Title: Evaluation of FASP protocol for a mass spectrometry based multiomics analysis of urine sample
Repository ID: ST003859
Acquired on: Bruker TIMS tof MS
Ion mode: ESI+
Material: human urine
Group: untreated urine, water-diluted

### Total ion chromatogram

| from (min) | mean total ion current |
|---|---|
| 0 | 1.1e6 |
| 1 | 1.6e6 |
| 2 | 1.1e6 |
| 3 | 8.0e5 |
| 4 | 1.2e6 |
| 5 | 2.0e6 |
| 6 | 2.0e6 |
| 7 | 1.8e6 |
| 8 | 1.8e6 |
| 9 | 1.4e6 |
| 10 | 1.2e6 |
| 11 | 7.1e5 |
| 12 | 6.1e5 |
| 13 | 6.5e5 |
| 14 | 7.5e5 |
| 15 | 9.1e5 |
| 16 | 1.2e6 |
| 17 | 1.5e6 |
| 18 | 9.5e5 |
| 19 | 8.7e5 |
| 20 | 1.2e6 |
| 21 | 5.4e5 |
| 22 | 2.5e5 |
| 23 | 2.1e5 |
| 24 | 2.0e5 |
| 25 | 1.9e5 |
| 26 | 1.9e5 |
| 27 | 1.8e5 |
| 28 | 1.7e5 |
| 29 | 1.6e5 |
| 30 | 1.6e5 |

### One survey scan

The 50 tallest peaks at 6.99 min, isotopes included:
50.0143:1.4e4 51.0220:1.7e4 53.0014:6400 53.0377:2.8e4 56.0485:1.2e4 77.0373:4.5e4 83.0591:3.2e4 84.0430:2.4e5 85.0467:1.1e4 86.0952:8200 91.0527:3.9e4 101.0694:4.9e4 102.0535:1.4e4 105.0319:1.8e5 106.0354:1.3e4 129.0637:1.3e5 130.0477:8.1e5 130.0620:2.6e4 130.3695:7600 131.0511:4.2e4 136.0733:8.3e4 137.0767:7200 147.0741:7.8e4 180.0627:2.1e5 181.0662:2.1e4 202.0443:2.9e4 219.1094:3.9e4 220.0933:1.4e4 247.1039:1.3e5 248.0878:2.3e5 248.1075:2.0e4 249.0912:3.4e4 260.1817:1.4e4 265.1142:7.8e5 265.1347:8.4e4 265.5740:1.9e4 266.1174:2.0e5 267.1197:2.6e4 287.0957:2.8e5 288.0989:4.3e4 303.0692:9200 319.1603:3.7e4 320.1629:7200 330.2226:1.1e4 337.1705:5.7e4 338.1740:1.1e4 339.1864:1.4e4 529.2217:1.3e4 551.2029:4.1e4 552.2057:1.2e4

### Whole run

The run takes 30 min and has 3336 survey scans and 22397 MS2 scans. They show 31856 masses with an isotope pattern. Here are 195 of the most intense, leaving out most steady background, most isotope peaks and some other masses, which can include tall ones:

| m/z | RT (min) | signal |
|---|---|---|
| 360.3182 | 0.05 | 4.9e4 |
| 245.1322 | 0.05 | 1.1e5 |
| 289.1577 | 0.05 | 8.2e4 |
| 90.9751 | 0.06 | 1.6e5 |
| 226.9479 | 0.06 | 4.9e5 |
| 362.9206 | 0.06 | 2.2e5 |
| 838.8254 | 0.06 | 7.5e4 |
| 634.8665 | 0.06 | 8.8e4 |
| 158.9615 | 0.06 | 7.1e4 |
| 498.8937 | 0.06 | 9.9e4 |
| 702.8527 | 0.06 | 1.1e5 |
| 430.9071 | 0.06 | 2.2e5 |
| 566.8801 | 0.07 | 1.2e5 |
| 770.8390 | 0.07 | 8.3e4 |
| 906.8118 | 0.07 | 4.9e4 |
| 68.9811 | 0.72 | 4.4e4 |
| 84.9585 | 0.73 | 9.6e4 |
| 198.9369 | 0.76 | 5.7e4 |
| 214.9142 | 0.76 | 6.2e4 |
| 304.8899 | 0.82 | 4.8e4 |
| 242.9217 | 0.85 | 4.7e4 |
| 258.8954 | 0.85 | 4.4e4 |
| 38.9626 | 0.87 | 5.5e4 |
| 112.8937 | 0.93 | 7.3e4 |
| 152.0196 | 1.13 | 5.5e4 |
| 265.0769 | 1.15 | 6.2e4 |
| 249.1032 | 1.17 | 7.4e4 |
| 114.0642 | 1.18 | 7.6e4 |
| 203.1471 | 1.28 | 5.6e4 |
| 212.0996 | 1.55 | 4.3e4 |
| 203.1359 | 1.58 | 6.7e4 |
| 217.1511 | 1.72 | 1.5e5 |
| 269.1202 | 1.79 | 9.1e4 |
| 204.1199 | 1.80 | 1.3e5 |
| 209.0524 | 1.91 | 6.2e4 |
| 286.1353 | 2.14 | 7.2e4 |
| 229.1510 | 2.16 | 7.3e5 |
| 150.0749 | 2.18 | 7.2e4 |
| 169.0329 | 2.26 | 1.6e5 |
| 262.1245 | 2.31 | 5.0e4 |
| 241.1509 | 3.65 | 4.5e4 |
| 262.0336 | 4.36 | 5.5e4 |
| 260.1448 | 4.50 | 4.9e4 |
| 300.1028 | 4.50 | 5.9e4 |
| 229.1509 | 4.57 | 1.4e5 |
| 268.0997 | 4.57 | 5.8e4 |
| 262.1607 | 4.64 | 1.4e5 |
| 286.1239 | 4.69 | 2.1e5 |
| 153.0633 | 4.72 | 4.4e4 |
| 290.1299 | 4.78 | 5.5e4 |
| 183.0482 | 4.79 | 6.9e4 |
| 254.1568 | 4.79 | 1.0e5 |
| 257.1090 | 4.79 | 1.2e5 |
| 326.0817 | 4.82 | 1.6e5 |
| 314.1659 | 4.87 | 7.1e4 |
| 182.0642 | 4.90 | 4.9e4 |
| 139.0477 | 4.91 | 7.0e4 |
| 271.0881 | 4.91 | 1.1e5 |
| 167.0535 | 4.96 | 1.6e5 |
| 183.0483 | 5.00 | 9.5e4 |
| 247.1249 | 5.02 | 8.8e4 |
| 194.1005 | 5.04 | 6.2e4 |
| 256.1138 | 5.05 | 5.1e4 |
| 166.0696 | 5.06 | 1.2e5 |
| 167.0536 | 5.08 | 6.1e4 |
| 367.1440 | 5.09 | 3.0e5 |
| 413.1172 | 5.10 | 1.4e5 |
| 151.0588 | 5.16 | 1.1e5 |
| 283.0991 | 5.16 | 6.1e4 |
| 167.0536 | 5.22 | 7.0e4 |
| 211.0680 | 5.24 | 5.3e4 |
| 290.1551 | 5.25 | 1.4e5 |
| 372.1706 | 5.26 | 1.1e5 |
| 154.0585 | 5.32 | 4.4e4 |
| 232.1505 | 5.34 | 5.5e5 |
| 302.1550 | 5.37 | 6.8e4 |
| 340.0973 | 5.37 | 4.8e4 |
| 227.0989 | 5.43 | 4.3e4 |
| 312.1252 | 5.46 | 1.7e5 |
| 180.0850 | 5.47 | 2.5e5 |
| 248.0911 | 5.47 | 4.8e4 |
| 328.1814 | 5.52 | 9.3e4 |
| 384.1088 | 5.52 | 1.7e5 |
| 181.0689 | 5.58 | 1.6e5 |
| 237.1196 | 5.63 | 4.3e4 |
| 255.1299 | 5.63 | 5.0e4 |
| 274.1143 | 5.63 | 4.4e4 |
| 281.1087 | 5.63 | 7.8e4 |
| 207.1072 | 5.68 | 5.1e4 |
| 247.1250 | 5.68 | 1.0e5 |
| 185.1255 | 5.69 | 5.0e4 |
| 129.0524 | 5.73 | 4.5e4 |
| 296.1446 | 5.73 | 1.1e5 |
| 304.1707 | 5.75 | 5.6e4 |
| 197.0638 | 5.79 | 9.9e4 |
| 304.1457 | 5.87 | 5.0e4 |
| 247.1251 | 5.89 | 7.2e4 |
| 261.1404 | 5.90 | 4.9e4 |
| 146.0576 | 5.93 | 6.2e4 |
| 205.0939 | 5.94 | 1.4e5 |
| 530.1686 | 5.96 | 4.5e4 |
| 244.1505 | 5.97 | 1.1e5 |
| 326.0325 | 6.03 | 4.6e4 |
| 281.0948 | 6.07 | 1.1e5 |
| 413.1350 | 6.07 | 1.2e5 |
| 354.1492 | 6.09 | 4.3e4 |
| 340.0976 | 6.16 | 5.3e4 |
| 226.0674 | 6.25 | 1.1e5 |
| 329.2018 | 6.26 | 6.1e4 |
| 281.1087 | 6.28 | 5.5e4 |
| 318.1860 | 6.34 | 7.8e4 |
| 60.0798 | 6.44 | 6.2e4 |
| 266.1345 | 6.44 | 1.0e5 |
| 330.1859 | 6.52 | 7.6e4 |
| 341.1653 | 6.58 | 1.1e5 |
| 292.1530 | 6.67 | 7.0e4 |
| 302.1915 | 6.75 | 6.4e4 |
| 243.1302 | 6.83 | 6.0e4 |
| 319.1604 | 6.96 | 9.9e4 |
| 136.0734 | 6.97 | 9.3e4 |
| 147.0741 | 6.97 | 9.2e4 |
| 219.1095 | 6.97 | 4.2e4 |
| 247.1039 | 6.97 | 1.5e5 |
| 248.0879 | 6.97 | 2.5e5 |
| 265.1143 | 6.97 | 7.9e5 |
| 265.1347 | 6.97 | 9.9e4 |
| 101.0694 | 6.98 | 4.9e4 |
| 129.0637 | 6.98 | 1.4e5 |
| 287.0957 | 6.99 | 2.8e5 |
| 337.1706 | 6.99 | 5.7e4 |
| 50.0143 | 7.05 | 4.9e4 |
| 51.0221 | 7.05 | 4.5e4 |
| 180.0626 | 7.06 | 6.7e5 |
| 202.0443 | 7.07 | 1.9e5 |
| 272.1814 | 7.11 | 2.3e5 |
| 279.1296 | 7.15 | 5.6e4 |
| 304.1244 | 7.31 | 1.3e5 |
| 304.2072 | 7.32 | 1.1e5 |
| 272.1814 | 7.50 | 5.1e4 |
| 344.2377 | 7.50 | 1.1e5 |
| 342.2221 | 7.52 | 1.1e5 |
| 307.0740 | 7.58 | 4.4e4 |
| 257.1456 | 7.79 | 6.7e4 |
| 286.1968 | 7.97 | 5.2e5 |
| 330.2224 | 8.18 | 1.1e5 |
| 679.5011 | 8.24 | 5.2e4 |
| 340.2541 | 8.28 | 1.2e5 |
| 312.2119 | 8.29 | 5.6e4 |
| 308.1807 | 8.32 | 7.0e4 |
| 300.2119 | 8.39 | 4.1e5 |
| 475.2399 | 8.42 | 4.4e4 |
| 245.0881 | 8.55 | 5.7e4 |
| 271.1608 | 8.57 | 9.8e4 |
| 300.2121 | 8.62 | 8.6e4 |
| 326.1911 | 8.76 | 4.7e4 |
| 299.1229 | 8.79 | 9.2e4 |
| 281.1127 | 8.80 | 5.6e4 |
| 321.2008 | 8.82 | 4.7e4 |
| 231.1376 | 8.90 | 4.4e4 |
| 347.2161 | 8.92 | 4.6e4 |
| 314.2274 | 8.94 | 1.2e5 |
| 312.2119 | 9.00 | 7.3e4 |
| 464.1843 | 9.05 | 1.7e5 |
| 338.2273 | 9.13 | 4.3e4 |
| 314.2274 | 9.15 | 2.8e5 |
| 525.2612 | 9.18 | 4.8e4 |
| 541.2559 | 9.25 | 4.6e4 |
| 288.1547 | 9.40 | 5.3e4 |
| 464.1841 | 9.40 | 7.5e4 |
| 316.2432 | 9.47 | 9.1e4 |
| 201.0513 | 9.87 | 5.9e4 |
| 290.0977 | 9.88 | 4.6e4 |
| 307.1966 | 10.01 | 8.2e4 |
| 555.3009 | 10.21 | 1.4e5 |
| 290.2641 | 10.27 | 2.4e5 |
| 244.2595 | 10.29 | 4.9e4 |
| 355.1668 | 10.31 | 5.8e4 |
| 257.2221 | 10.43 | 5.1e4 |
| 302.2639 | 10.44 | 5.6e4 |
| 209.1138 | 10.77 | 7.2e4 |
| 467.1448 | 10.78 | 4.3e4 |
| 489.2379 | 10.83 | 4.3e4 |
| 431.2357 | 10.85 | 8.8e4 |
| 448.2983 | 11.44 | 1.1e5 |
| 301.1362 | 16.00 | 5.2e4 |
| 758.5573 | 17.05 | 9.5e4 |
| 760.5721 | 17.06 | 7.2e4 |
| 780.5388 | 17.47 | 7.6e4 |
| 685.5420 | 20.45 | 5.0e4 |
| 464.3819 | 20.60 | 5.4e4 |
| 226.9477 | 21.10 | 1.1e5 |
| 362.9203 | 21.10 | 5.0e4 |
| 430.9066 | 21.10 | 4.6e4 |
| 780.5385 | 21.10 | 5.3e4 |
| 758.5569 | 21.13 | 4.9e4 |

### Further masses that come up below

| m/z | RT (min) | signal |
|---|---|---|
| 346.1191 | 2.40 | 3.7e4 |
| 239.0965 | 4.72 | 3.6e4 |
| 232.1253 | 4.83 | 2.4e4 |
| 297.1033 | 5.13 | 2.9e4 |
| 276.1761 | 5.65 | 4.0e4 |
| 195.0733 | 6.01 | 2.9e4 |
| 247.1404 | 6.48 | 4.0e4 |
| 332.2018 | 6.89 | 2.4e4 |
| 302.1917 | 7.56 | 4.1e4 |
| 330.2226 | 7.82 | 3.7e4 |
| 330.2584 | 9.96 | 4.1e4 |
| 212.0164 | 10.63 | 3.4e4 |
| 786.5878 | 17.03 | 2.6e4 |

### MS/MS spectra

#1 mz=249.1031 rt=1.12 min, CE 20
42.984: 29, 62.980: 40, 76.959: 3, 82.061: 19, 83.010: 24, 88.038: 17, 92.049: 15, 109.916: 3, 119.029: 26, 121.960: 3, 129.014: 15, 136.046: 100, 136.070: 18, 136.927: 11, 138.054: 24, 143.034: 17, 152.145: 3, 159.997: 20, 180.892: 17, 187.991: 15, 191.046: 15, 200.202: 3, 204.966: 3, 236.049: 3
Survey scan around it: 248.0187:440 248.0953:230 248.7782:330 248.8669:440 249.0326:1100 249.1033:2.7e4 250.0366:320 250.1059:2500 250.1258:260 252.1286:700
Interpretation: Tentatively Creatinine, CN1CC(=O)NC1=N (C4H7N3O, [2M+Na]+). This ion alone may not settle the call.
Fragment ions: 82.061 C3H9NNa+

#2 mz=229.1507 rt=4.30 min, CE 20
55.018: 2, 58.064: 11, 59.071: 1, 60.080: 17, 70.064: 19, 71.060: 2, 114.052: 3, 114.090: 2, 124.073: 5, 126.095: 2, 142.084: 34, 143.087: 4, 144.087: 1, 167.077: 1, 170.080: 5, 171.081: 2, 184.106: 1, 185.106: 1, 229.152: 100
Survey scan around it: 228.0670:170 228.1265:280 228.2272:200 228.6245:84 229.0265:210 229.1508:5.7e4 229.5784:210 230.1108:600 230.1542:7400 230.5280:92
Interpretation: Tentatively Tmap, CC(C(=O)N1CCCC1C(=O)[O-])[N+](C)(C)C (C11H21N2O3, [M]+). Class: Carboxylic acids and derivatives.
Fragment ions: 229.152 C11H21N2O3+ precursor; 170.080 C8H12NO3+; 142.084 C7H12NO2+; 124.073 C7H10NO+; 114.090 C6H12NO+; 71.060 C3H7N2+; 70.064 C4H8N+; 60.080 C3H10N+; 58.064 C3H8N+; 55.018 C3H3O+
Structure candidates for C11H20N2O3 [M]+, most likely first: Tmap, CC(C(=O)N1CCCC1C(=O)[O-])[N+](C)(C)C (70%); none of these (30%)

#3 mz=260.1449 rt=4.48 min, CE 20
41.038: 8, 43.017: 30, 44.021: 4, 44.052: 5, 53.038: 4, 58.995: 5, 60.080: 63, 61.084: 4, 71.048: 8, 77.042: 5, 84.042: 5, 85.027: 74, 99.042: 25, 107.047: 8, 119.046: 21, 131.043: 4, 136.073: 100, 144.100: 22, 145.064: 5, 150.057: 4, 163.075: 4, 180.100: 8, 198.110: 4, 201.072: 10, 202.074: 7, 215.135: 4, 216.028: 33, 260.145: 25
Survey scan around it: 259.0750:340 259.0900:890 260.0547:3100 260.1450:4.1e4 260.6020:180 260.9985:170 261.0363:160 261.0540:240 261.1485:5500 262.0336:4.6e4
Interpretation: A weak lead: CAR 5:1;O, C12H21NO5, [M+H]+.
Fragment ions: 260.145 C12H22NO5+ precursor; 180.100 C10H14NO2+; 145.064 C10H9O+; 144.100 C7H14NO2+; 136.073 C8H10NO+; 107.047 C7H7O+; 99.042 C5H7O2+; 85.027 C4H5O2+; 84.042 C4H6NO+; 71.048 C4H7O+; 60.080 C3H10N+; 53.038 C4H5+; 43.017 C2H3O+; 41.038 C3H5+

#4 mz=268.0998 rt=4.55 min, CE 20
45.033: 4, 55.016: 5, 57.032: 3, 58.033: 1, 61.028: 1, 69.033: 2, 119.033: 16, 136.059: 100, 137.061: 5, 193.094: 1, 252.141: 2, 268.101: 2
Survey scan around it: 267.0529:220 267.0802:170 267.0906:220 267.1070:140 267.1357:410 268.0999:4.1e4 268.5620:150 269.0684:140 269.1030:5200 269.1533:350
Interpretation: Likely Adenosine, Nc1ncnc2c1ncn2C1OC(CO)C(O)C1O (C10H13N5O4, [M+H]+). Class: Purine nucleosides.
Fragment ions: 268.101 C10H14N5O4+ precursor; 45.033 C2H5O+
Structure candidates for C10H13N5O4 [M+H]+, most likely first: Adenosine, Nc1ncnc2c1ncn2C1OC(CO)C(O)C1O (89%); none of these (11%)

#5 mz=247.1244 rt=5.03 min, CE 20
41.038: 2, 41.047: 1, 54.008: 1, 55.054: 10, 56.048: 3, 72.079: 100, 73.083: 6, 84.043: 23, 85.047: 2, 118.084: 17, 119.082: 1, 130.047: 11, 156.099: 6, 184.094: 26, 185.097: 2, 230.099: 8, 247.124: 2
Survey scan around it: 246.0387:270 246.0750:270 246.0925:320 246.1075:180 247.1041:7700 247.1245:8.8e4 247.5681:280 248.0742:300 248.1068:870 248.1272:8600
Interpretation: Likely gamma-glutamylvaline, CC(C)C(NC(=O)CCC(N)C(=O)O)C(=O)O (C10H18N2O5, [M+H]+). Class: Carboxylic acids and derivatives.
Fragment ions: 230.099 C10H16NO5+; 184.094 C9H14NO3+; 118.084 C5H12NO2+ from *NC(C(=O)O)C(C)C; 84.043 C4H6NO+; 72.079 C4H10N+ valine immonium; 55.054 C4H7+
Structure candidates for C10H18N2O5 [M+H]+, most likely first: gamma-glutamylvaline, CC(C)C(NC(=O)CCC(N)C(=O)O)C(=O)O (70%); 2-amino-5-[[(1S)-1-carboxybutyl]amino]-5-oxopentanoic acid, CCCC(NC(=O)CCC(N)C(=O)O)C(=O)O (4%); none of these (26%)

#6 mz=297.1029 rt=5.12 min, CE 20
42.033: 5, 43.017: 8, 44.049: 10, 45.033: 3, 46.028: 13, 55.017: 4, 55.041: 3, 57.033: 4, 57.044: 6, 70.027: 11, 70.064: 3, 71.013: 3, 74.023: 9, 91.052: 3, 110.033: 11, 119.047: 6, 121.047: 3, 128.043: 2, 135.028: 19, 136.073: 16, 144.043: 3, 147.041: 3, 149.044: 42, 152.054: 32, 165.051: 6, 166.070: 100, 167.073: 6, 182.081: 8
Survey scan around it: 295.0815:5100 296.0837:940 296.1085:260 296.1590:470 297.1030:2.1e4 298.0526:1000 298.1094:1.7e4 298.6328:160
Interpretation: [M+H]+ of C13H16N2O6; a weak lead is NC(CC(=O)NC(Cc1ccc(O)cc1)C(=O)O)C(=O)O or something close to it.
Fragment ions: 182.081 C9H12NO3+; 166.070 C5H12NO5+; 165.051 C4H9N2O5+; 152.054 C4H10NO5+; 149.044 C5H9O5+; 136.073 C8H10NO+; 135.028 C4H7O5+; 119.047 C8H7O+; 74.023 C2H4NO2+; 70.027 C3H4NO+; 57.044 C2H5N2+; 46.028 CH4NO+; 44.049 C2H6N+; 43.017 C2H3O+; 42.033 C2H4N+
Structure candidates for C13H16N2O6 [M+H]+, most likely first: NC(CC(=O)NC(Cc1ccc(O)cc1)C(=O)O)C(=O)O (24%); Aspartyltyrosine, NC(CC(=O)O)C(=O)NC(Cc1ccc(O)cc1)C(=O)O (14%); none of these (62%)

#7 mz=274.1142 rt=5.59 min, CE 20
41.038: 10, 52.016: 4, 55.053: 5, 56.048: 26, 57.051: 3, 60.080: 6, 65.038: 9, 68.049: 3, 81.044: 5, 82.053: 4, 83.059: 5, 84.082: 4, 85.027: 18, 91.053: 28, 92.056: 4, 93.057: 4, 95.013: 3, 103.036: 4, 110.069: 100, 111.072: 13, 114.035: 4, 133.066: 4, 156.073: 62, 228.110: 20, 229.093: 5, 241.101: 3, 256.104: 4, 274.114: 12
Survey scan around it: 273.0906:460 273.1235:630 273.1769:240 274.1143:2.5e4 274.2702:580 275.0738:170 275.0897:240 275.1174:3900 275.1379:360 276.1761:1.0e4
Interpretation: [M+H]+ of C14H15N3O3; a weak lead is O=C(Cc1ccccc1)NC(Cc1cnc[nH]1)C(=O)O or something close to it. Class: Carboxylic acids and derivatives.
Fragment ions: 274.114 C14H16N3O3+ precursor; 229.093 C13H13N2O2+; 228.110 C13H14N3O+; 133.066 C9H9O+; 110.069 C5H8N3+; 91.053 C7H7+; 85.027 C4H5O2+; 84.082 C5H10N+; 83.059 C4H7N2+; 81.044 C4H5N2+; 65.038 C5H5+; 60.080 C3H10N+; 56.048 C3H6N+; 55.053 C4H7+; 41.038 C3H5+
Structure candidates for C14H15N3O3 [M+H]+, most likely first: O=C(Cc1ccccc1)NC(Cc1cnc[nH]1)C(=O)O (50%); none of these (50%)

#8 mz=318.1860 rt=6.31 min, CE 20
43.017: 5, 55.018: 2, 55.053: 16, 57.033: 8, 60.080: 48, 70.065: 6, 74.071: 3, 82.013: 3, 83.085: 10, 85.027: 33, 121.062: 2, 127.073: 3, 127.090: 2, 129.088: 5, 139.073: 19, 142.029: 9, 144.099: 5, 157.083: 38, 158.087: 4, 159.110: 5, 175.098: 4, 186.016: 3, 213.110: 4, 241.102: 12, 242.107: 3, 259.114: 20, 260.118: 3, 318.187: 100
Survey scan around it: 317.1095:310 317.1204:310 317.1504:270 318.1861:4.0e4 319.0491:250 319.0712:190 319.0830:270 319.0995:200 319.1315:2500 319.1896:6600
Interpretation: Probably CAR 8:1;O2, C15H27NO6, as [M+H]+.
Fragment ions: 318.187 C15H28NO6+ precursor; 259.114 C12H19O6+; 213.110 C11H17O4+; 157.083 C8H13O3+; 144.099 C7H14NO2+; 139.073 C8H11O2+; 127.073 C7H11O2+; 85.027 C4H5O2+; 83.085 C6H11+; 70.065 C4H8N+; 60.080 C3H10N+; 57.033 C3H5O+; 55.053 C4H7+; 55.018 C3H3O+; 43.017 C2H3O+

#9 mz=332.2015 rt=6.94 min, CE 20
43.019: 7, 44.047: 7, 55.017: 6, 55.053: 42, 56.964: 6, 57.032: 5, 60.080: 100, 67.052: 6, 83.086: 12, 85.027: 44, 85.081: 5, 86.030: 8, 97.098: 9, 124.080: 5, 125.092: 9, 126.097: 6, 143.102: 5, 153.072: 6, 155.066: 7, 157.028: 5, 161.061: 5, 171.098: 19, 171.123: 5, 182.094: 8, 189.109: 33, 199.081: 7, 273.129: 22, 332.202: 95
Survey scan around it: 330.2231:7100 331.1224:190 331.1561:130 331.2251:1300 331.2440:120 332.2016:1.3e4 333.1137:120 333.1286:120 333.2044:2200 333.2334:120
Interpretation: Probably CAR 9:1;O2, C16H29NO6, as [M+H]+.
Fragment ions: 332.202 C16H30NO6+ precursor; 273.129 C13H21O6+; 189.109 C9H17O4+; 182.094 C13H12N+; 161.061 C10H9O2+; 85.027 C4H5O2+; 83.086 C6H11+; 60.080 C3H10N+; 57.032 C3H5O+; 55.053 C4H7+; 55.017 C3H3O+; 44.047 C2H6N+; 43.019 C2H3O+

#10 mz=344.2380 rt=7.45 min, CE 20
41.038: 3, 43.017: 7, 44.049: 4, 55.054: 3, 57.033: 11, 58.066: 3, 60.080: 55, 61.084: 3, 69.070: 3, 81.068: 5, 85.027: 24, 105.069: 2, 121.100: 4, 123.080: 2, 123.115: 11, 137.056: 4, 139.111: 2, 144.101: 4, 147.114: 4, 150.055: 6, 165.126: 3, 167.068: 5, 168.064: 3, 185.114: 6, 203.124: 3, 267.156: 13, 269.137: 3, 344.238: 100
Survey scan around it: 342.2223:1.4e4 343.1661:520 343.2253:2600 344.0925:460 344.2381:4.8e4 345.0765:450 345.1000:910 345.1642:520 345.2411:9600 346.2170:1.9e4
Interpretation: A weak lead: CAR 11:1;O, C18H33NO5, [M+H]+.
Fragment ions: 344.238 C18H34NO5+ precursor; 267.156 C15H23O4+; 185.114 C10H17O3+; 168.064 C8H10NO3+; 167.068 C9H11O3+; 165.126 C11H17O+; 150.055 C8H8NO2+; 147.114 C11H15+; 144.101 C7H14NO2+; 139.111 C9H15O+; 123.115 C9H15+; 123.080 C8H11O+; 121.100 C9H13+; 105.069 C8H9+; 85.027 C4H5O2+; 81.068 C6H9+; 69.070 C5H9+; 60.080 C3H10N+; 58.066 C3H8N+; 57.033 C3H5O+; 55.054 C4H7+; 44.049 C2H6N+; 43.017 C2H3O+; 41.038 C3H5+

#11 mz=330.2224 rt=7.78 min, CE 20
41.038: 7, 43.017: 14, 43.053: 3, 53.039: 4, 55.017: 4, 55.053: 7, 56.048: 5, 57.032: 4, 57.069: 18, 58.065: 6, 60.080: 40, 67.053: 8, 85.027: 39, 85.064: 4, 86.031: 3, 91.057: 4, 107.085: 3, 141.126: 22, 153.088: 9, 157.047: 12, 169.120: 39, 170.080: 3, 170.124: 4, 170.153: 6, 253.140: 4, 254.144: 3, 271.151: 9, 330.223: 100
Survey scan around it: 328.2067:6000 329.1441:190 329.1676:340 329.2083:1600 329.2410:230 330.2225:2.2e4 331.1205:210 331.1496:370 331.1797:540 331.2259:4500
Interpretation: A weak lead: CAR 10:1;O, C17H31NO5, [M+H]+.
Fragment ions: 330.223 C17H32NO5+ precursor; 271.151 C14H23O5+; 253.140 C14H21O4+; 170.153 C10H20NO+; 170.080 C8H12NO3+; 169.120 C10H17O2+; 157.047 C7H9O4+; 141.126 C9H17O+; 107.085 C8H11+; 85.064 C5H9O+; 85.027 C4H5O2+; 67.053 C5H7+; 60.080 C3H10N+; 58.065 C3H8N+; 57.069 C4H9+; 57.032 C3H5O+; 56.048 C3H6N+; 55.053 C4H7+; 55.017 C3H3O+; 53.039 C4H5+; 43.053 C3H7+; 43.017 C2H3O+; 41.038 C3H5+

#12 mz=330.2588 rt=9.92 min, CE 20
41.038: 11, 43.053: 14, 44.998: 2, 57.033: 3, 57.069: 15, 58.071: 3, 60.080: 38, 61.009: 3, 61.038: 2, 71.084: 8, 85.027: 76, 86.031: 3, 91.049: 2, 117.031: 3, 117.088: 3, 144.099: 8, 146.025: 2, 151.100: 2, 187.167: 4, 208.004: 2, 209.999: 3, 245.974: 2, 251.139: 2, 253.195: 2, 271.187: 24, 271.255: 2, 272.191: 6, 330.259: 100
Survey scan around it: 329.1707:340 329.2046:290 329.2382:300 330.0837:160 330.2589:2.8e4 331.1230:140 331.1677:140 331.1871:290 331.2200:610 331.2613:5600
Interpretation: A weak lead: CAR 11:0, C18H35NO4, [M+H]+.
Fragment ions: 330.259 C18H36NO4+ precursor; 271.187 C15H27O4+; 187.167 C11H23O2+; 144.099 C7H14NO2+; 85.027 C4H5O2+; 71.084 C5H11+; 60.080 C3H10N+; 57.069 C4H9+; 57.033 C3H5O+; 43.053 C3H7+; 41.038 C3H5+

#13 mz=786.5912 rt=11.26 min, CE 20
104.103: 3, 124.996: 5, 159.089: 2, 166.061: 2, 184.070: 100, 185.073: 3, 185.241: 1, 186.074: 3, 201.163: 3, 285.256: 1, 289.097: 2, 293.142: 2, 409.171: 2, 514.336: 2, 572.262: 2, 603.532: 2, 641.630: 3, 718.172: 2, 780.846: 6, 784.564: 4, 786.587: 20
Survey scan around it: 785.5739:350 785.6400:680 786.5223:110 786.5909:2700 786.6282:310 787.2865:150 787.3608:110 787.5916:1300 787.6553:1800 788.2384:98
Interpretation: Level 3: PC 36:2 | C44H84NO8P | [M+H]+. Sum composition; the individual chains are not resolved.

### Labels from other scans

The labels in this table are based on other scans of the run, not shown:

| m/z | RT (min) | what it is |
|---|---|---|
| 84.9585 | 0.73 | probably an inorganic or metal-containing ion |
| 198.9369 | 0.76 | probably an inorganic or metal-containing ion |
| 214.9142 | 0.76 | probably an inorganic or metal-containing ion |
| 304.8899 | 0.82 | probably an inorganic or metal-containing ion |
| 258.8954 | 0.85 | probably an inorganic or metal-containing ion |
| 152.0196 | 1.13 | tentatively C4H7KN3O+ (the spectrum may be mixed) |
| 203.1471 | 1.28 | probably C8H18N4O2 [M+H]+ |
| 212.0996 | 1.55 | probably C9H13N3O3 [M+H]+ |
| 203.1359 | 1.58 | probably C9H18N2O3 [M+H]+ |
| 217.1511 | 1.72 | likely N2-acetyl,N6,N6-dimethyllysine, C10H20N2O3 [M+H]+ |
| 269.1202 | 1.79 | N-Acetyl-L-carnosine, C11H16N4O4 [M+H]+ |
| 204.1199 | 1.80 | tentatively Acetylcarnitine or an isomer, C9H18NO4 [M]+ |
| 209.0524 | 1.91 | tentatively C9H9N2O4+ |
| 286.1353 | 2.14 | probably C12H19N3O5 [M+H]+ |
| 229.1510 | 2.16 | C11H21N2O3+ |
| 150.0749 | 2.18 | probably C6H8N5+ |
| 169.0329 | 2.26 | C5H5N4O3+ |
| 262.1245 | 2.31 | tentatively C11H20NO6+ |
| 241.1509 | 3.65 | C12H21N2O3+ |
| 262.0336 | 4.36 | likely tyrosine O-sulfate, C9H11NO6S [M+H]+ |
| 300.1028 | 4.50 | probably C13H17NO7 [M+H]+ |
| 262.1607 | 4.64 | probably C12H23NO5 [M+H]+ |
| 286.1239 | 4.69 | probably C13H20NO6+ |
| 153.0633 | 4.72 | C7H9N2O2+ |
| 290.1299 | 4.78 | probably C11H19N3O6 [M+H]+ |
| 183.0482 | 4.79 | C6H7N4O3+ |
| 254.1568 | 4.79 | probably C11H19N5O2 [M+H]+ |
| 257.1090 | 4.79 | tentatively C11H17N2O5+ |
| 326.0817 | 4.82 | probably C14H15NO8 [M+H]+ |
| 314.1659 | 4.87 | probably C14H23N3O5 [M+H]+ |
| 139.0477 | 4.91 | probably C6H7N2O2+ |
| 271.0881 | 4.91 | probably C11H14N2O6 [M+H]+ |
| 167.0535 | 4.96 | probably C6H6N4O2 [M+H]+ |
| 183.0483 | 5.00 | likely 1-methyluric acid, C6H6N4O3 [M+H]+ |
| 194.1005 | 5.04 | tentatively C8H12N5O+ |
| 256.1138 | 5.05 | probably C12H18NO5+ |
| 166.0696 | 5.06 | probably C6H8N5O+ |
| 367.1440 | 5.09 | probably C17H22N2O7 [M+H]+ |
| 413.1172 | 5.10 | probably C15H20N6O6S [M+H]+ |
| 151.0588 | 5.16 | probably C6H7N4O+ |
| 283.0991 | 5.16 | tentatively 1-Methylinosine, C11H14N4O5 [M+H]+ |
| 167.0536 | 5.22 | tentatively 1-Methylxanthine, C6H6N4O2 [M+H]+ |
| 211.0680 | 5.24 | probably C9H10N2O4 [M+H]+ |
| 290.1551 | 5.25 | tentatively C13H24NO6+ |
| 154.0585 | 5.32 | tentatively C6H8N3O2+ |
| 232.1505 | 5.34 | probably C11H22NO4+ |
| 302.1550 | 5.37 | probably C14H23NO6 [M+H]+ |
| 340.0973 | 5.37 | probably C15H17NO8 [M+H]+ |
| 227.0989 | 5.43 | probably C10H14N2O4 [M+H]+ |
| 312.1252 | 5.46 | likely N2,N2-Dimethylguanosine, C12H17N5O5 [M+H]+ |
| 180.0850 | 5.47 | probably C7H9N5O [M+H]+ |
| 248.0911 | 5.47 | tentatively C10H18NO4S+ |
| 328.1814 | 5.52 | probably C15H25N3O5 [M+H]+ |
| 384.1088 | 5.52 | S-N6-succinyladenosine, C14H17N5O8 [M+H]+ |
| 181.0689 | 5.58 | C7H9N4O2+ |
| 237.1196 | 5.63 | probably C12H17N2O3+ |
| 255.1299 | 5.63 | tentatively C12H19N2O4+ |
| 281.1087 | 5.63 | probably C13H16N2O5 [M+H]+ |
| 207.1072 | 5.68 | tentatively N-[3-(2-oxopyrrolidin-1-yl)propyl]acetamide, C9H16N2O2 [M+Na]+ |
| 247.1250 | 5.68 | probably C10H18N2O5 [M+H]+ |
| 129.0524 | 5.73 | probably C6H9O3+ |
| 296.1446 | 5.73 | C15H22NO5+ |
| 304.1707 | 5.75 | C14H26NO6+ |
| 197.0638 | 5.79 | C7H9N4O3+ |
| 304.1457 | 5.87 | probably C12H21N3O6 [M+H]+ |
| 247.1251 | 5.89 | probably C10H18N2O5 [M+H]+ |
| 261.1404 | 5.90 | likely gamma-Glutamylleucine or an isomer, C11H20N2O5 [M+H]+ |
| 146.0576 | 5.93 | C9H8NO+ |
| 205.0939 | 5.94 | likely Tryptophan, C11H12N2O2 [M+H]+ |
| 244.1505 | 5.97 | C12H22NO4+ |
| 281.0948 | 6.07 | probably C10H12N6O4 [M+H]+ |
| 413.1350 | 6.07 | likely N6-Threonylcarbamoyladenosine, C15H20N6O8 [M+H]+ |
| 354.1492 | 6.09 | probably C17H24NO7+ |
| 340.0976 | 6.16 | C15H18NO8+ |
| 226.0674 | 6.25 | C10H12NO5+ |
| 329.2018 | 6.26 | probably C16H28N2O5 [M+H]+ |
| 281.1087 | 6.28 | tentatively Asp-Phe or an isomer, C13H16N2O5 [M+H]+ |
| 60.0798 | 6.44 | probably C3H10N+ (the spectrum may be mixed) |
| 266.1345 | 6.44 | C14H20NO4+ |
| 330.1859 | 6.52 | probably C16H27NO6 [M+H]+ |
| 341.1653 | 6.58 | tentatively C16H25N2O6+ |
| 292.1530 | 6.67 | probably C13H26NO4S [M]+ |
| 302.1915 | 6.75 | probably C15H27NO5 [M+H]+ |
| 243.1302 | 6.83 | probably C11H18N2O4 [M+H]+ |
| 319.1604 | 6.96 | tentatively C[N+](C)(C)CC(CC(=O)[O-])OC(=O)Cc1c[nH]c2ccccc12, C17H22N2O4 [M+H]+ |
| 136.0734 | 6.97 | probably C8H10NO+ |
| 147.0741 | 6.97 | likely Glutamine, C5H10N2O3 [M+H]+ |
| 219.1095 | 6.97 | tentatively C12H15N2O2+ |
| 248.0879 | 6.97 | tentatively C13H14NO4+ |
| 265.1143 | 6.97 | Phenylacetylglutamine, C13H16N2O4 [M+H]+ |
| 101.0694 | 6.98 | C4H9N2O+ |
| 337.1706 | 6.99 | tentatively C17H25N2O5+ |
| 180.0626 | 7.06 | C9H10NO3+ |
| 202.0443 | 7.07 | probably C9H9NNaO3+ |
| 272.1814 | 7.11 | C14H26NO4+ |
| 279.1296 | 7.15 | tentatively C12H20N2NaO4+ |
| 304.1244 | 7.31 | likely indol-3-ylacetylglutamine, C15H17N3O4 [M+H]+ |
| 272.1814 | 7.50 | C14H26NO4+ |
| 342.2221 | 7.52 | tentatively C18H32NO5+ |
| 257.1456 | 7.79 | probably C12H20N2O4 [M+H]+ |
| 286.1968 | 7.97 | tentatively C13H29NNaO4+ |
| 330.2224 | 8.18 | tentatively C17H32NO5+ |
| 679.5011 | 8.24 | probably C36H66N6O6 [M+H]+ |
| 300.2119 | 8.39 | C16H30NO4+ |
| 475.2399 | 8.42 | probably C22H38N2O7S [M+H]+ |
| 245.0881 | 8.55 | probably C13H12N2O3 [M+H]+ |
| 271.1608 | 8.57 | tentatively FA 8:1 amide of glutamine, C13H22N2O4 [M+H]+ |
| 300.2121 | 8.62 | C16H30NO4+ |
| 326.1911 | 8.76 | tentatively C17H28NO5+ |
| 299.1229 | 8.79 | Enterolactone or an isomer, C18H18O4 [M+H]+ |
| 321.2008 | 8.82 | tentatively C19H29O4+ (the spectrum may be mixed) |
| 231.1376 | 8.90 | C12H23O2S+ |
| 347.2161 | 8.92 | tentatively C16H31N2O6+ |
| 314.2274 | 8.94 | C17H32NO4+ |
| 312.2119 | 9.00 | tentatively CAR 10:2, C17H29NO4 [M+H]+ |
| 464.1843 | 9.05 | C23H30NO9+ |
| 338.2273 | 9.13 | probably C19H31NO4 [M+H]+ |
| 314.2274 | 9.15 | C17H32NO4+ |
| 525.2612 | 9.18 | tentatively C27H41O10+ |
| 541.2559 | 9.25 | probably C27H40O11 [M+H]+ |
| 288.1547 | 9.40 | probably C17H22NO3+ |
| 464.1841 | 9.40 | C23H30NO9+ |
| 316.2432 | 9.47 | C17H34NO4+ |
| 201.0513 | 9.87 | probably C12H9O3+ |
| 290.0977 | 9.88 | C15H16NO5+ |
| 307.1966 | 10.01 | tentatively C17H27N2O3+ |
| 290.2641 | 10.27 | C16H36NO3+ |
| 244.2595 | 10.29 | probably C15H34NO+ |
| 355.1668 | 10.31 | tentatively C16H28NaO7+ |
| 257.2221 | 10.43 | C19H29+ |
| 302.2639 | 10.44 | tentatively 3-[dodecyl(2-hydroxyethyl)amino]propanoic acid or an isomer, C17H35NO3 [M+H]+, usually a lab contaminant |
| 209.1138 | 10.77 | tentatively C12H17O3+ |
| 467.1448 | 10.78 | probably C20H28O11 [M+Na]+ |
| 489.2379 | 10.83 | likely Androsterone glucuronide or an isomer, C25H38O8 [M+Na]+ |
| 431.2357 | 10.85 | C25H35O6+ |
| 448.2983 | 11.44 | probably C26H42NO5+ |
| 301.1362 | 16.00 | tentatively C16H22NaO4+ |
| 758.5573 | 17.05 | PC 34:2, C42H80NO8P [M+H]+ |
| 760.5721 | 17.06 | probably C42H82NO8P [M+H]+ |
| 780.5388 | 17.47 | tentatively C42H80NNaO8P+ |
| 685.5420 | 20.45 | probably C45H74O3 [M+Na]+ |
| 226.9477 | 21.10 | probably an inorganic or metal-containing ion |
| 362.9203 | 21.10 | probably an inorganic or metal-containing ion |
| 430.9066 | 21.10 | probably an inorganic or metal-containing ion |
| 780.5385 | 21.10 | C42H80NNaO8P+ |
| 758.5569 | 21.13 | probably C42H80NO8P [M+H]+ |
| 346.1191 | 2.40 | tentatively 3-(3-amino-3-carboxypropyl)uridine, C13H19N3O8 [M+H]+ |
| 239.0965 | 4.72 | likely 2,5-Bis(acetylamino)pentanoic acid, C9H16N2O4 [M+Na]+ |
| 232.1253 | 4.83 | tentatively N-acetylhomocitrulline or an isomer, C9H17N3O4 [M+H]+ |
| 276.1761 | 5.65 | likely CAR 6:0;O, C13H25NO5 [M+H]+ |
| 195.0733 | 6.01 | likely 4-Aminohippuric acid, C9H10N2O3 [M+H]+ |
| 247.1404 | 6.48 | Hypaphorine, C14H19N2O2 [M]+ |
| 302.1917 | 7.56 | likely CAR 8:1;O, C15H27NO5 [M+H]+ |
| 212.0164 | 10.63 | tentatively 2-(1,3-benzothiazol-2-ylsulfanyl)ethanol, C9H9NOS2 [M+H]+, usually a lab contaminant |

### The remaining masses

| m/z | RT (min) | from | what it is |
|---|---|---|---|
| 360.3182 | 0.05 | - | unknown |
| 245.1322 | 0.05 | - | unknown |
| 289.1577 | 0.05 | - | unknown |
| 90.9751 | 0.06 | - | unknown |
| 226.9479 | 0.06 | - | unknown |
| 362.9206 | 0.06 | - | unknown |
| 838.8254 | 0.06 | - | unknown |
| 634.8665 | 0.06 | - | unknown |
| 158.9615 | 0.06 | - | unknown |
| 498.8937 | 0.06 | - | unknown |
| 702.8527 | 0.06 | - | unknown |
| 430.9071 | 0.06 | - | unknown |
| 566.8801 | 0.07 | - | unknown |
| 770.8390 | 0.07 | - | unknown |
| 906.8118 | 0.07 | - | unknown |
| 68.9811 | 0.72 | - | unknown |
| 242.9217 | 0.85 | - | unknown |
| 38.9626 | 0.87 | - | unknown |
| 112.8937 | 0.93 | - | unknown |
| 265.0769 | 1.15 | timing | probably [2M+K]+ of the molecule that gives 249.1032 (tentatively Creatinine) |
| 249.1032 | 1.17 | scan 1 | tentatively Creatinine, C4H7N3O [2M+Na]+ |
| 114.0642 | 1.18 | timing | probably [M+H]+ of the molecule that gives 249.1032 (tentatively Creatinine) |
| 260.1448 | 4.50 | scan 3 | tentatively CAR 5:1;O, C12H21NO5 [M+H]+ |
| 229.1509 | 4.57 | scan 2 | tentatively Tmap, C11H21N2O3 [M]+ |
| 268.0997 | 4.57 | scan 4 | likely Adenosine, C10H13N5O4 [M+H]+ |
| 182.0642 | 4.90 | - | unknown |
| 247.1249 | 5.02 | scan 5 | likely gamma-glutamylvaline, C10H18N2O5 [M+H]+ |
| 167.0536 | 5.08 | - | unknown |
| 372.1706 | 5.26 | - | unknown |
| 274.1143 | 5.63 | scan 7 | tentatively O=C(Cc1ccccc1)NC(Cc1cnc[nH]1)C(=O)O or an isomer, C14H15N3O3 [M+H]+ |
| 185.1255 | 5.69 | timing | probably [M+H]+ of the molecule that gives 207.1072 (tentatively N-[3-(2-oxopyrrolidin-1-yl)propyl]acetamide) |
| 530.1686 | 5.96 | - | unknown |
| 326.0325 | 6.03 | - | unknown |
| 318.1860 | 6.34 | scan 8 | likely CAR 8:1;O2, C15H27NO6 [M+H]+ |
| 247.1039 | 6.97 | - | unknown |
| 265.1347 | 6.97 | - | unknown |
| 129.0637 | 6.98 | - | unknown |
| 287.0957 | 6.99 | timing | probably [M+Na]+ of the molecule that gives 265.1143 (Phenylacetylglutamine) |
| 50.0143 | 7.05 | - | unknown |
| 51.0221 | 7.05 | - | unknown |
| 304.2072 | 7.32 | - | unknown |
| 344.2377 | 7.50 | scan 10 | tentatively CAR 11:1;O, C18H33NO5 [M+H]+ |
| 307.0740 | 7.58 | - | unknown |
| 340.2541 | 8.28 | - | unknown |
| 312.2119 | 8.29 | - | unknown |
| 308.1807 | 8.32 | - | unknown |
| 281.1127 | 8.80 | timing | probably [M+H-H2O]+ of the molecule that gives 299.1229 (Enterolactone or an isomer) |
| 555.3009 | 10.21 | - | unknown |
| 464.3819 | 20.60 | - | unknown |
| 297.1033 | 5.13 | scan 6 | tentatively NC(CC(=O)NC(Cc1ccc(O)cc1)C(=O)O)C(=O)O or an isomer, C13H16N2O6 [M+H]+ |
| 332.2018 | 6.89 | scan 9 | likely CAR 9:1;O2, C16H29NO6 [M+H]+ |
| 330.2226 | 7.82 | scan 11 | tentatively CAR 10:1;O, C17H31NO5 [M+H]+ |
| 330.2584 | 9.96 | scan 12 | tentatively CAR 11:0, C18H35NO4 [M+H]+ |
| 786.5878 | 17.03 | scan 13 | PC 36:2, C44H84NO8P [M+H]+ |

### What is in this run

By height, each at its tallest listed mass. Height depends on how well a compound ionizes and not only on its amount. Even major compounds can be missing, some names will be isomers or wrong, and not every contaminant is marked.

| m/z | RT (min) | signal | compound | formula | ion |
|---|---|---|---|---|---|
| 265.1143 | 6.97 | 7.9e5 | Phenylacetylglutamine | C13H16N2O4 | [M+H]+ |
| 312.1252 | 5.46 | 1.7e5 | likely N2,N2-Dimethylguanosine | C12H17N5O5 | [M+H]+ |
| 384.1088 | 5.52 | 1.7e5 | S-N6-succinyladenosine | C14H17N5O8 | [M+H]+ |
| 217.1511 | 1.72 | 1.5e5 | likely N2-acetyl,N6,N6-dimethyllysine | C10H20N2O3 | [M+H]+ |
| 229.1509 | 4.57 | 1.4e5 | tentatively Tmap | C11H21N2O3 | [M]+ |
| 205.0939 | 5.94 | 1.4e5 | likely Tryptophan | C11H12N2O2 | [M+H]+ |
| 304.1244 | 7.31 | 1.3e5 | likely indol-3-ylacetylglutamine | C15H17N3O4 | [M+H]+ |
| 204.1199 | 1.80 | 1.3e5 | tentatively Acetylcarnitine or an isomer | C9H18NO4 | [M]+ |
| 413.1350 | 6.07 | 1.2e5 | likely N6-Threonylcarbamoyladenosine | C15H20N6O8 | [M+H]+ |
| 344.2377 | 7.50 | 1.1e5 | tentatively CAR 11:1;O | C18H33NO5 | [M+H]+ |
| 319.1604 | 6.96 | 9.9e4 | tentatively C[N+](C)(C)CC(CC(=O)[O-])OC(=O)Cc1c[nH]c2ccccc12 | C17H22N2O4 | [M+H]+ |
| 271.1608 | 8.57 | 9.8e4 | tentatively FA 8:1 amide of glutamine | C13H22N2O4 | [M+H]+ |
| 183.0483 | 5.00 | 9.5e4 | likely 1-methyluric acid | C6H6N4O3 | [M+H]+ |
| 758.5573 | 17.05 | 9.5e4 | PC 34:2 | C42H80NO8P | [M+H]+ |
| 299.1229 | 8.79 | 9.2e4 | Enterolactone or an isomer | C18H18O4 | [M+H]+ |
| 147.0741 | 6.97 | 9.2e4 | likely Glutamine | C5H10N2O3 | [M+H]+ |
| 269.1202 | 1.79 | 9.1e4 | N-Acetyl-L-carnosine | C11H16N4O4 | [M+H]+ |
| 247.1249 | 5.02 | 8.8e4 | likely gamma-glutamylvaline | C10H18N2O5 | [M+H]+ |
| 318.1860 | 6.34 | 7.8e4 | likely CAR 8:1;O2 | C15H27NO6 | [M+H]+ |
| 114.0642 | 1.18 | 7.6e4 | tentatively Creatinine | C4H7N3O | probably [M+H]+ |
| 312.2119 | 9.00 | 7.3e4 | tentatively CAR 10:2 | C17H29NO4 | [M+H]+ |
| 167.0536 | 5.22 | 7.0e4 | tentatively 1-Methylxanthine | C6H6N4O2 | [M+H]+ |
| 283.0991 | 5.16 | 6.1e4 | tentatively 1-Methylinosine | C11H14N4O5 | [M+H]+ |
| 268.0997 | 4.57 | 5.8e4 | likely Adenosine | C10H13N5O4 | [M+H]+ |
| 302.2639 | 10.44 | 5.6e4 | tentatively 3-[dodecyl(2-hydroxyethyl)amino]propanoic acid or an isomer, usually a lab contaminant | C17H35NO3 | [M+H]+ |
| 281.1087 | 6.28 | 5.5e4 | tentatively Asp-Phe or an isomer | C13H16N2O5 | [M+H]+ |
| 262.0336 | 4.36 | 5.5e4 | likely tyrosine O-sulfate | C9H11NO6S | [M+H]+ |
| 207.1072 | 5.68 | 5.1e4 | tentatively N-[3-(2-oxopyrrolidin-1-yl)propyl]acetamide | C9H16N2O2 | [M+Na]+ |
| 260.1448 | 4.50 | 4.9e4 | tentatively CAR 5:1;O | C12H21NO5 | [M+H]+ |
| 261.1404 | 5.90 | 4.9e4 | likely gamma-Glutamylleucine or an isomer | C11H20N2O5 | [M+H]+ |
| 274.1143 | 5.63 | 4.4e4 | tentatively O=C(Cc1ccccc1)NC(Cc1cnc[nH]1)C(=O)O or an isomer | C14H15N3O3 | [M+H]+ |
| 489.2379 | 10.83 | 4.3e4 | likely Androsterone glucuronide or an isomer | C25H38O8 | [M+Na]+ |
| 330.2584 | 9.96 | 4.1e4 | tentatively CAR 11:0 | C18H35NO4 | [M+H]+ |
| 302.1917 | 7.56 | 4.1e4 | likely CAR 8:1;O | C15H27NO5 | [M+H]+ |
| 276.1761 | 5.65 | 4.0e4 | likely CAR 6:0;O | C13H25NO5 | [M+H]+ |
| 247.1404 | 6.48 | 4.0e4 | Hypaphorine | C14H19N2O2 | [M]+ |
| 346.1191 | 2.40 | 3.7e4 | tentatively 3-(3-amino-3-carboxypropyl)uridine | C13H19N3O8 | [M+H]+ |
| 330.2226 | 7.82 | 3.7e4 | tentatively CAR 10:1;O | C17H31NO5 | [M+H]+ |
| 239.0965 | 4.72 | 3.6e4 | likely 2,5-Bis(acetylamino)pentanoic acid | C9H16N2O4 | [M+Na]+ |
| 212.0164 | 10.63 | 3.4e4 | tentatively 2-(1,3-benzothiazol-2-ylsulfanyl)ethanol, usually a lab contaminant | C9H9NOS2 | [M+H]+ |
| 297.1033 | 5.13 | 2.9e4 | tentatively NC(CC(=O)NC(Cc1ccc(O)cc1)C(=O)O)C(=O)O or an isomer | C13H16N2O6 | [M+H]+ |
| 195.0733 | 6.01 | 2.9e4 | likely 4-Aminohippuric acid | C9H10N2O3 | [M+H]+ |
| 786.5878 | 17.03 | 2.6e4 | PC 36:2 | C44H84NO8P | [M+H]+ |
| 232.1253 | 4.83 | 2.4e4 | tentatively N-acetylhomocitrulline or an isomer | C9H17N3O4 | [M+H]+ |
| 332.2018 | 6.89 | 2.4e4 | likely CAR 9:1;O2 | C16H29NO6 | [M+H]+ |